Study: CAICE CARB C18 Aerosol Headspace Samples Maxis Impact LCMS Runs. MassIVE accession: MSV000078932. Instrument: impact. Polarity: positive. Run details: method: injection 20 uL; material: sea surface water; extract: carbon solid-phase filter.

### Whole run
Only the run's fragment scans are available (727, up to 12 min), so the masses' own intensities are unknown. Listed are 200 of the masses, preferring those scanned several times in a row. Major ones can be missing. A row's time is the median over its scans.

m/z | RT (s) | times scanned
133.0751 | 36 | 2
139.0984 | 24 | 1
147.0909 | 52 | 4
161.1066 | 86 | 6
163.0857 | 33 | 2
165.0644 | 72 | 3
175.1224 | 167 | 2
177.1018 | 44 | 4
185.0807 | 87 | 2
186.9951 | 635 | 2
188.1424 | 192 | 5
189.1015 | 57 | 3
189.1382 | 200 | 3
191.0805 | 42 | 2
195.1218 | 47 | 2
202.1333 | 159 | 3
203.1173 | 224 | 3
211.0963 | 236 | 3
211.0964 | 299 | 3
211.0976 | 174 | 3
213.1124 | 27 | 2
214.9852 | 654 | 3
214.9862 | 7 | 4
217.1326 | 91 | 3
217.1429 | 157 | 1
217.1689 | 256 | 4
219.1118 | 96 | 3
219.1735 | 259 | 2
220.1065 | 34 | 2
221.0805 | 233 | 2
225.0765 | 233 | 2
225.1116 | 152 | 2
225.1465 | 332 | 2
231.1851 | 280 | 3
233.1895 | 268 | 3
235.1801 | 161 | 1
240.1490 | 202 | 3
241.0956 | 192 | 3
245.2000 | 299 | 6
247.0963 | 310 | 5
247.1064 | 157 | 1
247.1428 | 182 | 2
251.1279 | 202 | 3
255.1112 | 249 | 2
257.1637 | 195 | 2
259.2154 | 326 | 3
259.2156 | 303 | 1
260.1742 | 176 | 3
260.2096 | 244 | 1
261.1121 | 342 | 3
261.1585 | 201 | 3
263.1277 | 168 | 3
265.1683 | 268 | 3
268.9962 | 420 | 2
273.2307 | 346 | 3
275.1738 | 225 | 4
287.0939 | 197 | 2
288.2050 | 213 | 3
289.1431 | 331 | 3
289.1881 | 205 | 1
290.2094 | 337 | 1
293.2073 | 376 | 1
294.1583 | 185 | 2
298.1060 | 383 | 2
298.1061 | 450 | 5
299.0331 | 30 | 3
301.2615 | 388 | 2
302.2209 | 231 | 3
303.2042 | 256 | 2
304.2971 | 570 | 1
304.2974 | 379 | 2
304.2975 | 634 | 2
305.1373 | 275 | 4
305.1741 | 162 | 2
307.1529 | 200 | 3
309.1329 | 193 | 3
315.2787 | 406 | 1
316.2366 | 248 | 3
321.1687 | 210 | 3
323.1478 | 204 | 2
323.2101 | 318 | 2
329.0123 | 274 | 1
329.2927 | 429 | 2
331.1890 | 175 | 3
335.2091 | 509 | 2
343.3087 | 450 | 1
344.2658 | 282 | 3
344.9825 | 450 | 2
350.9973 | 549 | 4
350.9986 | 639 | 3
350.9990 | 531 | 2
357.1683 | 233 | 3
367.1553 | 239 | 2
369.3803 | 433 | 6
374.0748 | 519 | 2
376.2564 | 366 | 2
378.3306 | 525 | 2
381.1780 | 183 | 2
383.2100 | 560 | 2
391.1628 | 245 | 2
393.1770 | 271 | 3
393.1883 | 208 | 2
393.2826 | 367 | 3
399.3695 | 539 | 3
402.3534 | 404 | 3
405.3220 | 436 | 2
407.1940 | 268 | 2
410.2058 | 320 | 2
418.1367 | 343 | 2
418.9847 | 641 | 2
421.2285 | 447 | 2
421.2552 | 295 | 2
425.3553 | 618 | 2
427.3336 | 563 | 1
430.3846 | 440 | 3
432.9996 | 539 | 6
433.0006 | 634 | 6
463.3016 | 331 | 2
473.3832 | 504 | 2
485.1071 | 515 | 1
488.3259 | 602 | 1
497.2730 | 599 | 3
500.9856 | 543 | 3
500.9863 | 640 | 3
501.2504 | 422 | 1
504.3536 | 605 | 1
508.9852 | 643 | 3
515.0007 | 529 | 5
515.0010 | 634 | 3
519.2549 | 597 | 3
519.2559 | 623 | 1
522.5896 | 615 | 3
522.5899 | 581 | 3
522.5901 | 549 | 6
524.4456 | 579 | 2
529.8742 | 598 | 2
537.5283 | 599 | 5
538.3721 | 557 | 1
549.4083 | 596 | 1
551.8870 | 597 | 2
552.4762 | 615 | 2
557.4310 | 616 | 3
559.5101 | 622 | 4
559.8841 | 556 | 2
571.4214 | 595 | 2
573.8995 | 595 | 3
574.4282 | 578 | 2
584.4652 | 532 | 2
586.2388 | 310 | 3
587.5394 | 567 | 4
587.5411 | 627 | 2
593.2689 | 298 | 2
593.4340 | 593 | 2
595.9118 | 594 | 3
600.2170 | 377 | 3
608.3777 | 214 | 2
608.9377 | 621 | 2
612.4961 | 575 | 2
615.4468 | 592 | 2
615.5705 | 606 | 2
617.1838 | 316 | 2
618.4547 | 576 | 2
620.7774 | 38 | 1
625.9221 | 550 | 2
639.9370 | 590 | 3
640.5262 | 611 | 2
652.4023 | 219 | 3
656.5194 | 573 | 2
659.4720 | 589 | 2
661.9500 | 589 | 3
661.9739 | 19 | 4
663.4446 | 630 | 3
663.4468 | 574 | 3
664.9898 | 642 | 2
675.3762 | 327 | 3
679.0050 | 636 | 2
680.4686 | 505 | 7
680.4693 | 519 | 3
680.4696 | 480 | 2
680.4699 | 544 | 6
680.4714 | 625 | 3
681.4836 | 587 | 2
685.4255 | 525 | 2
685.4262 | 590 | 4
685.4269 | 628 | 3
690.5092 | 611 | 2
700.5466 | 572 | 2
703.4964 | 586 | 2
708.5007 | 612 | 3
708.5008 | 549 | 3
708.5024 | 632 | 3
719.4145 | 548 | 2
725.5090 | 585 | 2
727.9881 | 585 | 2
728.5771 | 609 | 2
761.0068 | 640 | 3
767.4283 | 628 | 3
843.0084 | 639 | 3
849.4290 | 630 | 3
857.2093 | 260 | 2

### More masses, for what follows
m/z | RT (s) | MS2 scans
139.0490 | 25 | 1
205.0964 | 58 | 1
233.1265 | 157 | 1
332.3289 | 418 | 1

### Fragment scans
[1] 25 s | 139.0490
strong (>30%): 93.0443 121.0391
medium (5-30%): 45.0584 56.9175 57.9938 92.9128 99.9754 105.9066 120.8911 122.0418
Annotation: [M+H]+ of C6H6N2O2; best candidate, uncertain: Urocanic acid, O=C(O)C=Cc1cnc[nH]1. (p = 0.53).
Candidates for C6H6N2O2 [M+H]+, with the chance of each:
  53% Urocanic acid, O=C(O)C=Cc1cnc[nH]1
  4% 2-aminonicotinic acid, Nc1ncccc1C(=O)O
  43% other
Annotated peaks:
  57.9938 CNO2+ loss of C5H7N
  93.0443 C5H5N2+ loss of CH2O2
  121.0391 C6H5N2O+ loss of H2O

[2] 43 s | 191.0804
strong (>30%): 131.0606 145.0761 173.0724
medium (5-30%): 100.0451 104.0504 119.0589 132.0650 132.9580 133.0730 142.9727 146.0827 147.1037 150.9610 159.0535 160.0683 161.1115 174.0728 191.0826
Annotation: [M+H]+ of C10H10N2O2: Procodazole, O=C(O)CCc1nc2ccccc2[nH]1. (p = 0.93). Class: Benzimidazoles. This scan alone may not settle the call.
Candidates for C10H10N2O2 [M+H]+, with the chance of each:
  93% Procodazole, O=C(O)CCc1nc2ccccc2[nH]1
  7% other
Annotated peaks:
  104.0504 C7H6N+ loss of C3H5NO2
  119.0589 C7H7N2+ loss of C3H4O2
  131.0606 C8H7N2+ loss of C2H4O2
  145.0761 C9H9N2+ loss of CH2O2
  159.0535 C9H7N2O+ loss of CH4O
  173.0724 C10H9N2O+ loss of H2O
  191.0826 C10H11N2O2+ precursor

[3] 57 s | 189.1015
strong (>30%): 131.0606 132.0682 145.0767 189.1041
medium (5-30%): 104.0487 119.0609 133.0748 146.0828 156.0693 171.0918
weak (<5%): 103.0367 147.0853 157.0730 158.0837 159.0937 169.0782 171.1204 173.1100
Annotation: [M+H]+ of C11H12N2O; best candidate, uncertain: 4-(1H-benzimidazol-2-yl)butan-2-one, CC(=O)CCc1nc2ccccc2[nH]1. (p = 0.61). Class: Benzimidazoles.
Candidates for C11H12N2O [M+H]+, with the chance of each:
  61% 4-(1H-benzimidazol-2-yl)butan-2-one, CC(=O)CCc1nc2ccccc2[nH]1
  3% 3-methyl-3,4-dihydro-1H-[1,4]oxazino[4,3-a]benzimidazole, CC1Cn2c(nc3ccccc32)CO1
  36% other
Annotated peaks:
  104.0487 C7H6N+ loss of C4H7NO
  119.0609 C7H7N2+ loss of C4H6O
  131.0606 C8H7N2+ loss of C3H6O
  133.0748 C8H9N2+ loss of C3H4O
  145.0767 C9H9N2+ loss of C2H4O
  171.0918 C11H11N2+ loss of H2O
  189.1041 C11H13N2O+ precursor

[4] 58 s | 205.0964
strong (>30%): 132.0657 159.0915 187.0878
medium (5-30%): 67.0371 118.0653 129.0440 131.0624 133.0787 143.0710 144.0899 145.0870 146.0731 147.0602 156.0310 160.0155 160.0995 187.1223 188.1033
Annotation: [M+H]+ of C11H12N2O2; best candidate, uncertain: 4-(1H-benzimidazol-2-yl)butanoic acid, O=C(O)CCCc1nc2ccccc2[nH]1. (p = 0.57).
Candidates for C11H12N2O2 [M+H]+, with the chance of each:
  57% 4-(1H-benzimidazol-2-yl)butanoic acid, O=C(O)CCCc1nc2ccccc2[nH]1
  9% 4-(1H-pyrrolo[3,2-c]pyridin-4-yl)butanoic acid, O=C(O)CCCc1nccc2[nH]ccc12
  34% other
Annotated peaks:
  118.0653 C8H8N+ loss of C3H5NO2
  129.0440 C8H5N2+ loss of C3H8O2
  159.0915 C10H11N2+ loss of CH2O2
  187.0878 C11H11N2O+ loss of H2O

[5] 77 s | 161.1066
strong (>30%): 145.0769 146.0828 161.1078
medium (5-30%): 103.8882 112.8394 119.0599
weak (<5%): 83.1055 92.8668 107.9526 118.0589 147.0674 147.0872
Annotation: Likely formula C10H12N2 ([M+H]+, ion C10H13N2+). (p = 0.95).
Annotated peaks:
  119.0599 C7H7N2+ loss of C3H6
  145.0769 C9H9N2+ loss of CH4
  161.1078 C10H13N2+ precursor

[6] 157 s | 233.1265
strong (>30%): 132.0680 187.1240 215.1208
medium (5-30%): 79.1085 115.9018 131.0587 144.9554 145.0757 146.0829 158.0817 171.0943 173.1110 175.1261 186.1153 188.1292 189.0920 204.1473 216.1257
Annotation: [M+H]+ of C13H16N2O2; a weak lead is Pirmagrel, O=C(O)CCCCCc1cccc2cncn12 or something close to it. (p = 0.59).
Candidates for C13H16N2O2 [M+H]+, with the chance of each:
  47% Pirmagrel, O=C(O)CCCCCc1cccc2cncn12
  53% other
Annotated peaks:
  131.0587 C8H7N2+
  145.0757 C9H9N2+ loss of C4H8O2
  187.1240 C12H15N2+ loss of CH2O2
  189.0920 C12H13O2+ loss of CH4N2

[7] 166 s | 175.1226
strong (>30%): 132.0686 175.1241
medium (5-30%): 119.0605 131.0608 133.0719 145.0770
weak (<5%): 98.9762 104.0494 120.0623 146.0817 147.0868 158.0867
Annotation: Likely 2-Butyl-1H-benzimidazole, CCCCc1nc2ccccc2[nH]1 (C11H14N2, [M+H]+). (p = 0.81). Class: Benzimidazoles.
Candidates for C11H14N2 [M+H]+, with the chance of each:
  81% 2-Butyl-1H-benzimidazole, CCCCc1nc2ccccc2[nH]1
  19% other
Annotated peaks:
  119.0605 C7H7N2+ loss of C4H8
  131.0608 C8H7N2+ loss of C3H8
  145.0770 C9H9N2+ loss of C2H6
  175.1241 C11H15N2+ precursor

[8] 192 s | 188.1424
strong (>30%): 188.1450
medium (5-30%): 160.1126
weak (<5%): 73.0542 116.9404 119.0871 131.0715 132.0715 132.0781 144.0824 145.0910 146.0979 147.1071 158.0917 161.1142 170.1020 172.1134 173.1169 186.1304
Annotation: Likely formula C13H17N ([M+H]+, ion C13H18N+). This scan alone may not settle the call. (p = 0.89).
Candidates for C13H17N [M+H]+, with the chance of each:
  18% 1,2,3,4,5,6,7,8-octahydroacridine, c1c2c(nc3c1CCCC3)CCCC2
  5% 9-methyl-2,3,5,6,7,8-hexahydro-1H-cyclopenta[b]quinoline, Cc1c2c(nc3c1CCC3)CCCC2
  4% 7-methyl-1-azatricyclo[7.3.1.05,13]trideca-5,7,9(13)-triene, Cc1cc2c3c(c1)CCCN3CCC2
  73% other
Annotated peaks:
  119.0871 C9H11+ loss of C4H7N
  144.0824 C10H10N+ loss of C3H8
  146.0979 C10H12N+ loss of C3H6
  160.1126 C11H14N+ loss of C2H4
  172.1134 C12H14N+ loss of CH4
  188.1450 C13H18N+ precursor

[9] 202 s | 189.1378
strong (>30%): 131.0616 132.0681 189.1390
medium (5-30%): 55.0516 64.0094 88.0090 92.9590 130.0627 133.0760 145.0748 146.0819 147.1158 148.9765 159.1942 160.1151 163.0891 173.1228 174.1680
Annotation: [M+H]+ of C12H16N2; best candidate, uncertain: 2-pentyl-1H-benzimidazole, CCCCCc1nc2ccccc2[nH]1. This scan alone may not settle the call. (p = 0.58).
Candidates for C12H16N2 [M+H]+, with the chance of each:
  58% 2-pentyl-1H-benzimidazole, CCCCCc1nc2ccccc2[nH]1
  5% 2-(3-methylbutyl)-1H-pyrrolo[2,3-b]pyridine, CC(C)CCc1cc2cccnc2[nH]1
  37% other
Annotated peaks:
  131.0616 C8H7N2+ loss of C4H10
  133.0760 C8H9N2+ loss of C4H8
  145.0748 C9H9N2+ loss of C3H8
  147.1158 C11H15+ loss of CH2N2
  189.1390 C12H17N2+ precursor

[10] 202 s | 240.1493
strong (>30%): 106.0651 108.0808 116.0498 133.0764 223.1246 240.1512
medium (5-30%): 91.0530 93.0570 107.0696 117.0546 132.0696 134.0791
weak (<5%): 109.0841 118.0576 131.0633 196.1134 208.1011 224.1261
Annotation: Ditolylguanidine, C15H17N3, [M+H]+, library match (level 2). SMILES Cc1ccccc1N=C(N)Nc1ccccc1C. Belongs to Benzenoids / Benzene and substituted derivatives.
Annotated peaks:
  91.0530 C7H7+
  106.0651 C7H8N+
  108.0808 C7H10N+
  116.0498 C8H6N+
  133.0764 C8H9N2+
  223.1246 C15H15N2+ loss of NH3
  240.1512 C15H18N3+ precursor

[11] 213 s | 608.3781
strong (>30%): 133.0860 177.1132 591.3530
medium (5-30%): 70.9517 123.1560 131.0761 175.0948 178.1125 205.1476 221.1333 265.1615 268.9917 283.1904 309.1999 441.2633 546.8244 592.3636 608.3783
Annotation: Likely HO-PEG13-OH, OCCOCCOCCOCCOCCOCCOCCOCCOCCOCCOCCOCCOCCO (C26H54O14, [M+NH4]+). (p = 0.83). Class: Organooxygen compounds.
Candidates for C26H54O14 [M+NH4]+, with the chance of each:
  83% HO-PEG13-OH, OCCOCCOCCOCCOCCOCCOCCOCCOCCOCCOCCOCCOCCO
  17% other
Annotated peaks:
  133.0860 C6H13O3+
  175.0948 C8H15O4+
  177.1132 C8H17O4+
  221.1333 C17H17+
  283.1904 C16H27O4+
  591.3530 C26H55O14+ loss of NH3
  608.3783 C26H58NO14+ precursor

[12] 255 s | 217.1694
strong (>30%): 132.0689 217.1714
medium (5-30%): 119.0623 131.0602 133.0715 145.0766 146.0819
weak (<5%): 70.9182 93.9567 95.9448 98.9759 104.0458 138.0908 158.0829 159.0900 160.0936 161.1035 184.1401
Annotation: Likely 2-heptyl-1H-benzimidazole, CCCCCCCc1nc2ccccc2[nH]1 (C14H20N2, [M+H]+). (p = 0.71). Class: Benzimidazoles.
Candidates for C14H20N2 [M+H]+, with the chance of each:
  71% 2-heptyl-1H-benzimidazole, CCCCCCCc1nc2ccccc2[nH]1
  29% other
Annotated peaks:
  131.0602 C8H7N2+ loss of C6H14
  145.0766 C9H9N2+ loss of C5H12
  217.1714 C14H21N2+ precursor

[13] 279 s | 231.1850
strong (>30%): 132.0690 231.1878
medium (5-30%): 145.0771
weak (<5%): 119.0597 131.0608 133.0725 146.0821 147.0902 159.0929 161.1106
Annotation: [M+H]+ of C15H22N2; best candidate, uncertain: 2-octyl-1H-benzimidazole, CCCCCCCCc1nc2ccccc2[nH]1. (p = 0.68). Class: Benzimidazoles.
Candidates for C15H22N2 [M+H]+, with the chance of each:
  68% 2-octyl-1H-benzimidazole, CCCCCCCCc1nc2ccccc2[nH]1
  32% other
Annotated peaks:
  119.0597 C7H7N2+
  131.0608 C8H7N2+
  145.0771 C9H9N2+ loss of C6H14
  159.0929 C10H11N2+ loss of C5H12
  231.1878 C15H23N2+ precursor

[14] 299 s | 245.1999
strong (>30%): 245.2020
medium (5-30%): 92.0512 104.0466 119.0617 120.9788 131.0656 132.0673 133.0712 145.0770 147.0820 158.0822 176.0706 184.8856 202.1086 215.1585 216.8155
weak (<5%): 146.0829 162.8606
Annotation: Likely formula C16H24N2 ([M+H]+, ion C16H25N2+).

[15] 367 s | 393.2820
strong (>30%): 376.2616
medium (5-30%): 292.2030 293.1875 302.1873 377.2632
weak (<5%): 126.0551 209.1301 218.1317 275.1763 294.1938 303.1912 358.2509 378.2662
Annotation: [M+NH4]+ of C21H33N3O3; best candidate, uncertain: CC(C)(C)C(=O)Nc1cc(NC(=O)C(C)(C)C)cc(NC(=O)C(C)(C)C)c1. (p = 0.67). Class: Benzene and substituted derivatives.
Candidates for C21H33N3O3 [M+NH4]+, with the chance of each:
  67% CC(C)(C)C(=O)Nc1cc(NC(=O)C(C)(C)C)cc(NC(=O)C(C)(C)C)c1
  5% N-[3,5-bis(2-methylbutanoylamino)phenyl]-2-methylbutanamide, CCC(C)C(=O)Nc1cc(NC(=O)C(C)CC)cc(NC(=O)C(C)CC)c1
  28% other
Annotated peaks:
  292.2030 C16H26N3O2+
  293.1875 C16H25N2O3+
  376.2616 C21H34N3O3+ loss of NH3

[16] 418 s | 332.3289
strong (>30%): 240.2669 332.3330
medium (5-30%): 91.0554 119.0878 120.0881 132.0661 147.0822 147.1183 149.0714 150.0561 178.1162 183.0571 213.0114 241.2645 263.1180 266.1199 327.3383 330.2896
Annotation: Likely Benzyl-dimethyl-tetradecylammonium, CCCCCCCCCCCCCC[N+](C)(C)Cc1ccccc1 or a close isomer (C23H42N, [M]+).

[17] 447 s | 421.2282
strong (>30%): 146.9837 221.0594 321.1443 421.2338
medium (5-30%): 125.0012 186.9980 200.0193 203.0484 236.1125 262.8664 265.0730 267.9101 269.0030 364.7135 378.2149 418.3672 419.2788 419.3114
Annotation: [M+Na]+ of C18H39O7P; best candidate, uncertain: Tri(butoxyethyl)phosphate, CCCCOCCOP(=O)(OCCOCCCC)OCCOCCCC.

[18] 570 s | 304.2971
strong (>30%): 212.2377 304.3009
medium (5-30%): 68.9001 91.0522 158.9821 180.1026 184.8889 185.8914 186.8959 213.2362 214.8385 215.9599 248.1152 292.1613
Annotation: [M]+ of C21H38N; a weak lead is Benzododecinium, CCCCCCCCCCCC[N+](C)(C)Cc1ccccc1 or something close to it.

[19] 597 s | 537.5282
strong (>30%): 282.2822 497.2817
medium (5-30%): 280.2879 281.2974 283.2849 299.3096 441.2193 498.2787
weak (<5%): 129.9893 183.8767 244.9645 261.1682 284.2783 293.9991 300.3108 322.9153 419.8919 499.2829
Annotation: [M+H]+ of C34H68N2O2; a weak lead is N-[2-(hexadecanoylamino)ethyl]hexadecanamide, CCCCCCCCCCCCCCCC(=O)NCCNC(=O)CCCCCCCCCCCCCCC or something close to it. This scan alone may not settle the call. (p = 0.69).
Annotated peaks:
  281.2974 C18H37N2+
  282.2822 C18H36NO+

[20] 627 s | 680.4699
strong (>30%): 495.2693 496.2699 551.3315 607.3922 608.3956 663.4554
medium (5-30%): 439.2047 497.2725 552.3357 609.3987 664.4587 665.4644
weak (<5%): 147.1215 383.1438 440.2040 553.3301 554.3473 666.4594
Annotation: Likely Tris(2,4-di-tert-butylphenyl)phosphate, CC(C)(C)c1ccc(OP(=O)(Oc2ccc(C(C)(C)C)cc2C(C)(C)C)Oc2ccc(C(C)(C)C)cc2C(C)(C)C)c(C(C)(C)C)c1 (C42H63O4P, [M+NH4]+). (p = 0.74).
Candidates for C42H63O4P [M+NH4]+, with the chance of each:
  74% Tris(2,4-di-tert-butylphenyl)phosphate, CC(C)(C)c1ccc(OP(=O)(Oc2ccc(C(C)(C)C)cc2C(C)(C)C)Oc2ccc(C(C)(C)C)cc2C(C)(C)C)c(C(C)(C)C)c1
  26% other
Annotated peaks:
  439.2047 C26H32O4P+
  495.2693 C30H40O4P+
  551.3315 C34H48O4P+
  607.3922 C38H56O4P+ loss of C4H11N
  663.4554 C42H64O4P+ loss of NH3

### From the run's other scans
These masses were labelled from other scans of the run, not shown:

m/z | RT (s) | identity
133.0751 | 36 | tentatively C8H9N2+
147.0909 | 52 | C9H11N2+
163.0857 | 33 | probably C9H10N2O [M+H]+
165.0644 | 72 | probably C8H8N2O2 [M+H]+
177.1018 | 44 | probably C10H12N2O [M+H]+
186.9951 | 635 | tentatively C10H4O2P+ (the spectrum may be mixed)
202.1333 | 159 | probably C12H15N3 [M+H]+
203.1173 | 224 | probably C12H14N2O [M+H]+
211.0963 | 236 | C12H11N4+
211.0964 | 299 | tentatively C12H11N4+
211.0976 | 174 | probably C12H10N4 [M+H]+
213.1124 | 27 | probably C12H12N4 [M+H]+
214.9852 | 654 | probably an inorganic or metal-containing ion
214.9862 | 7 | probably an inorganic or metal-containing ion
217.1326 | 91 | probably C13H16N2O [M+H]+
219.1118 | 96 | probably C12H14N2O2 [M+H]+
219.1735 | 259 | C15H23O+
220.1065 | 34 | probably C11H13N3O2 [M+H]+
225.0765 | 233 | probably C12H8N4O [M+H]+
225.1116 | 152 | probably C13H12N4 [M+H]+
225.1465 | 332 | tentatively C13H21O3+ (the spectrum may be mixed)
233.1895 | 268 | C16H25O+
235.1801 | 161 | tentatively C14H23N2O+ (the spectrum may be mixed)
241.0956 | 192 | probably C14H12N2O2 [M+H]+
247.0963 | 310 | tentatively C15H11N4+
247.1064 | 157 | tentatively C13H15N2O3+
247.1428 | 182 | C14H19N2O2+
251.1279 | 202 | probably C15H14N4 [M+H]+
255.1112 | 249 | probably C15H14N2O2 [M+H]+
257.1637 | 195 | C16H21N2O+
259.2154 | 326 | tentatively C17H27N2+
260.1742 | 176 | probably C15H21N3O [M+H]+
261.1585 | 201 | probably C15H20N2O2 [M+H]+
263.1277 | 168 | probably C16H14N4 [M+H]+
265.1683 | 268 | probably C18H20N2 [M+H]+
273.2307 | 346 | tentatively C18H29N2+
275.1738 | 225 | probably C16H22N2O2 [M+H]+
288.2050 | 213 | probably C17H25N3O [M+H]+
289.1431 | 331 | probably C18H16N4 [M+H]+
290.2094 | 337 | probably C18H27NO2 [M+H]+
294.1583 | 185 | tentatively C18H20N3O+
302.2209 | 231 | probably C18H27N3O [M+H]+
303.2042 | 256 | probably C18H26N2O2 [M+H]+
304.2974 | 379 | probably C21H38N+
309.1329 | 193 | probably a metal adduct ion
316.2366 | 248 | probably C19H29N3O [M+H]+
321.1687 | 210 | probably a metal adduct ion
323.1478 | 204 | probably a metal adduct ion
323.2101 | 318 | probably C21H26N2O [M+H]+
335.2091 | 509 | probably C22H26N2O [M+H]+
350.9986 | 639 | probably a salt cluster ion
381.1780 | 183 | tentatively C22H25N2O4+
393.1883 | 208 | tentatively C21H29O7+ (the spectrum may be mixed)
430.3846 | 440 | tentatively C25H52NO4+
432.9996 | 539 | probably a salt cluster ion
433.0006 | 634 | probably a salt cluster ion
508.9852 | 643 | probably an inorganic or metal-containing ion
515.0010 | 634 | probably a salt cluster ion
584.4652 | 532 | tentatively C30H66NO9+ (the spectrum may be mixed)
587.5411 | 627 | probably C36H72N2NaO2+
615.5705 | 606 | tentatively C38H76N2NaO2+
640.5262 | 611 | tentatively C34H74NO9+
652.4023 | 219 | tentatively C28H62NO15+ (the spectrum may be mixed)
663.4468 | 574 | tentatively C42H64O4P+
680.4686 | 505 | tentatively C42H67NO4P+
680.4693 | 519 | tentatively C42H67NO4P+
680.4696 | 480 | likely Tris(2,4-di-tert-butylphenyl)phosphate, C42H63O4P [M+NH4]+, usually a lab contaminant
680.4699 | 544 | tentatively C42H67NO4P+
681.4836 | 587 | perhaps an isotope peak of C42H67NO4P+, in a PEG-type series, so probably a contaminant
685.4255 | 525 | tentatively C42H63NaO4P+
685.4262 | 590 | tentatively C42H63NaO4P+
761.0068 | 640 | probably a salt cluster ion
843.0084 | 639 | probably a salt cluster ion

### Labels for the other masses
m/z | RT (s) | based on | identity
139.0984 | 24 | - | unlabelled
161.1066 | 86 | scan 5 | probably C10H12N2 [M+H]+
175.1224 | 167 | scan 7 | likely 2-Butyl-1H-benzimidazole, C11H14N2 [M+H]+
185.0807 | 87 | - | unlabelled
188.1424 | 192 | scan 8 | probably C13H17N [M+H]+
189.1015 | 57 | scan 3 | tentatively 4-(1H-benzimidazol-2-yl)butan-2-one, C11H12N2O [M+H]+
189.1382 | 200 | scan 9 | tentatively 2-pentyl-1H-benzimidazole, C12H16N2 [M+H]+
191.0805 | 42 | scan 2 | likely Procodazole, C10H10N2O2 [M+H]+
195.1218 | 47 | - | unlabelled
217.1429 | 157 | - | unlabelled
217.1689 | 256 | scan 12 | likely 2-heptyl-1H-benzimidazole, C14H20N2 [M+H]+
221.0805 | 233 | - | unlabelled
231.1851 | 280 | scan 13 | tentatively 2-octyl-1H-benzimidazole, C15H22N2 [M+H]+
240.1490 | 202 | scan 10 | putatively Ditolylguanidine, C15H17N3 [M+H]+, usually a lab contaminant
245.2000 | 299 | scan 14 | probably C16H24N2 [M+H]+
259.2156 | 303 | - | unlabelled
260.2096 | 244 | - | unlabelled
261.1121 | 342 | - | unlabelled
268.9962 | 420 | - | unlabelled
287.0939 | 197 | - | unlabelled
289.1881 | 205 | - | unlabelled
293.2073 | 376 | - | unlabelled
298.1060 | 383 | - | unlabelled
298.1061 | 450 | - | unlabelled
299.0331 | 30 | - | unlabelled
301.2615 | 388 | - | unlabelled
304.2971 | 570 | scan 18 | tentatively Benzododecinium or an isomer, C21H38N [M]+, usually a lab contaminant
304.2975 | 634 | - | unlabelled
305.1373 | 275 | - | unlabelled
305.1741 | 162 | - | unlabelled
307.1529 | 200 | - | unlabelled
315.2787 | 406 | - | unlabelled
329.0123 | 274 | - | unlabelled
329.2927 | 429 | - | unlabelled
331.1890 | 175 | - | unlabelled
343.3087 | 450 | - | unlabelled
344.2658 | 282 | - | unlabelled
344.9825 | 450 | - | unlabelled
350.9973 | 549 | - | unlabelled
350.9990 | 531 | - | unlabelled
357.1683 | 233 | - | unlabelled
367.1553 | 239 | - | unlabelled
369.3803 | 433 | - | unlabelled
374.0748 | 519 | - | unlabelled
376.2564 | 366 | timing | probably [M+H]+ of the molecule that gives 393.2826 (C21H33N3O3), usually a lab contaminant
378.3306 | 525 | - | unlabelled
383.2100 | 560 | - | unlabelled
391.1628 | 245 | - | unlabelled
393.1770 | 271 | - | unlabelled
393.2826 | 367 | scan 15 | tentatively CC(C)(C)C(=O)Nc1cc(NC(=O)C(C)(C)C)cc(NC(=O)C(C)(C)C)c1, C21H33N3O3 [M+NH4]+, usually a lab contaminant
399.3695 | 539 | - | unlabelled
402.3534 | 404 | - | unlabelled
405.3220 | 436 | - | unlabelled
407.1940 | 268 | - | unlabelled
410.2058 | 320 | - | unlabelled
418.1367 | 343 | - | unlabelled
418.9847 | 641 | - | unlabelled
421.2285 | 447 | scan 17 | tentatively Tri(butoxyethyl)phosphate, C18H39O7P [M+Na]+, usually a lab contaminant
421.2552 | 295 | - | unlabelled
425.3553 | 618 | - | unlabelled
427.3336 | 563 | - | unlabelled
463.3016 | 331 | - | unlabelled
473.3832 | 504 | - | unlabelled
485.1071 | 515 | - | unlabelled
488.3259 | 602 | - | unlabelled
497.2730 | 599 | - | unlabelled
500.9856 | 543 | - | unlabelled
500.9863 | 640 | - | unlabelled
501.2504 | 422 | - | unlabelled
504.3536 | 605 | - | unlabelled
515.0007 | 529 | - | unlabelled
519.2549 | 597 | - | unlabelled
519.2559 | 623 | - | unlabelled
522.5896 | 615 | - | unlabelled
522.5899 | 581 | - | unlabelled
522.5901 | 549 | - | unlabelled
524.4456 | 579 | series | probably an ethoxylated polymer, in a series 44.026 Da apart in neutral mass
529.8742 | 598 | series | probably an ethoxylated polymer, in a series 44.026 Da apart in neutral mass
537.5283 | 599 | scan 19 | tentatively N-[2-(hexadecanoylamino)ethyl]hexadecanamide or an isomer, C34H68N2O2 [M+H]+, usually a lab contaminant
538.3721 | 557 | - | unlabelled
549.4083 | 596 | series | probably an ethoxylated polymer, in a series 44.026 Da apart in neutral mass
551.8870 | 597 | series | probably an ethoxylated polymer, in a series 44.026 Da apart in neutral mass
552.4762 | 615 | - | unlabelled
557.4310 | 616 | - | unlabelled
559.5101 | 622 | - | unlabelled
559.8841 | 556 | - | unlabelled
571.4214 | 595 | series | probably an ethoxylated polymer, in a series 44.026 Da apart in neutral mass
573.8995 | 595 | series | probably an ethoxylated polymer, in a series 44.026 Da apart in neutral mass
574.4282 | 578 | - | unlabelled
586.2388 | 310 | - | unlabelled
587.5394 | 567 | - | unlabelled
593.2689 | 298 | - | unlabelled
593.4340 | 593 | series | probably an ethoxylated polymer, in a series 44.026 Da apart in neutral mass
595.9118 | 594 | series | probably an ethoxylated polymer, in a series 44.026 Da apart in neutral mass
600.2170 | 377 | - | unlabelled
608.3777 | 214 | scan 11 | likely HO-PEG13-OH, C26H54O14 [M+NH4]+, usually a lab contaminant
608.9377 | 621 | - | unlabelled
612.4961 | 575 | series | probably an ethoxylated polymer, in a series 44.026 Da apart in neutral mass
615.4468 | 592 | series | probably an ethoxylated polymer, in a series 44.026 Da apart in neutral mass
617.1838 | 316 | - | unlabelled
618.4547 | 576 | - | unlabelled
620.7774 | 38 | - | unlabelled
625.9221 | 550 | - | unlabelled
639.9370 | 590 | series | probably an ethoxylated polymer, in a series 44.026 Da apart in neutral mass
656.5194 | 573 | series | probably an ethoxylated polymer, in a series 44.026 Da apart in neutral mass
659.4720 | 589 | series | probably an ethoxylated polymer, in a series 44.026 Da apart in neutral mass
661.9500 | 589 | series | probably an ethoxylated polymer, in a series 44.026 Da apart in neutral mass
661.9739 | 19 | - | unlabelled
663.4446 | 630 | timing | probably [M+H]+ of the molecule that gives 680.4714 (likely Tris(2,4-di-tert-butylphenyl)phosphate), usually a lab contaminant
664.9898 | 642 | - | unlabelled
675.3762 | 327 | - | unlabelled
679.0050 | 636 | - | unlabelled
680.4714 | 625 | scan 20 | likely Tris(2,4-di-tert-butylphenyl)phosphate, C42H63O4P [M+NH4]+, usually a lab contaminant
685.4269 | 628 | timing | probably [M+Na]+ of the molecule that gives 680.4714 (likely Tris(2,4-di-tert-butylphenyl)phosphate), usually a lab contaminant
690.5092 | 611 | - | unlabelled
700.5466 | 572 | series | probably an ethoxylated polymer, in a series 44.026 Da apart in neutral mass
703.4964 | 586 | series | probably an ethoxylated polymer, in a series 44.026 Da apart in neutral mass
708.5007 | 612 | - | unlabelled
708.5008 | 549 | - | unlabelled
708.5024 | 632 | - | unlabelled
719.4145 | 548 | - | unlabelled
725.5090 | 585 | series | probably an ethoxylated polymer, in a series 44.026 Da apart in neutral mass
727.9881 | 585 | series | probably an ethoxylated polymer, in a series 44.026 Da apart in neutral mass
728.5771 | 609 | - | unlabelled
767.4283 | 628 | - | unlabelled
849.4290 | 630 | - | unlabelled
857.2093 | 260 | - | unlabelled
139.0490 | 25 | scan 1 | tentatively Urocanic acid, C6H6N2O2 [M+H]+
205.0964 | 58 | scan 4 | tentatively 4-(1H-benzimidazol-2-yl)butanoic acid, C11H12N2O2 [M+H]+
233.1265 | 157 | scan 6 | tentatively Pirmagrel or an isomer, C13H16N2O2 [M+H]+
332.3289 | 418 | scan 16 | likely Benzyl-dimethyl-tetradecylammonium or an isomer, C23H42N [M]+, usually a lab contaminant

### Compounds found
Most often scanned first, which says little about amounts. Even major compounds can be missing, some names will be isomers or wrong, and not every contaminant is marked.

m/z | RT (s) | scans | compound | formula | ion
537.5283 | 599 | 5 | tentatively N-[2-(hexadecanoylamino)ethyl]hexadecanamide or an isomer, usually a lab contaminant | C34H68N2O2 | [M+H]+
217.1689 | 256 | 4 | likely 2-heptyl-1H-benzimidazole | C14H20N2 | [M+H]+
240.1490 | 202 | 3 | putatively Ditolylguanidine, usually a lab contaminant | C15H17N3 | [M+H]+
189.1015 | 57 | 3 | tentatively 4-(1H-benzimidazol-2-yl)butan-2-one | C11H12N2O | [M+H]+
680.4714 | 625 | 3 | likely Tris(2,4-di-tert-butylphenyl)phosphate, usually a lab contaminant | C42H63O4P | [M+NH4]+
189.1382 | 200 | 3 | tentatively 2-pentyl-1H-benzimidazole | C12H16N2 | [M+H]+
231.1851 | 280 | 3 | tentatively 2-octyl-1H-benzimidazole | C15H22N2 | [M+H]+
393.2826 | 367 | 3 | tentatively CC(C)(C)C(=O)Nc1cc(NC(=O)C(C)(C)C)cc(NC(=O)C(C)(C)C)c1, usually a lab contaminant | C21H33N3O3 | [M+NH4]+
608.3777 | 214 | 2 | likely HO-PEG13-OH, usually a lab contaminant | C26H54O14 | [M+NH4]+
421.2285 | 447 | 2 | tentatively Tri(butoxyethyl)phosphate, usually a lab contaminant | C18H39O7P | [M+Na]+
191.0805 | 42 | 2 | likely Procodazole | C10H10N2O2 | [M+H]+
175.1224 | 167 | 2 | likely 2-Butyl-1H-benzimidazole | C11H14N2 | [M+H]+
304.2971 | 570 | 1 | tentatively Benzododecinium or an isomer, usually a lab contaminant | C21H38N | [M]+
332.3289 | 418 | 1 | likely Benzyl-dimethyl-tetradecylammonium or an isomer, usually a lab contaminant | C23H42N | [M]+
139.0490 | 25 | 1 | tentatively Urocanic acid | C6H6N2O2 | [M+H]+
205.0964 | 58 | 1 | tentatively 4-(1H-benzimidazol-2-yl)butanoic acid | C11H12N2O2 | [M+H]+
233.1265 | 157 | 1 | tentatively Pirmagrel or an isomer | C13H16N2O2 | [M+H]+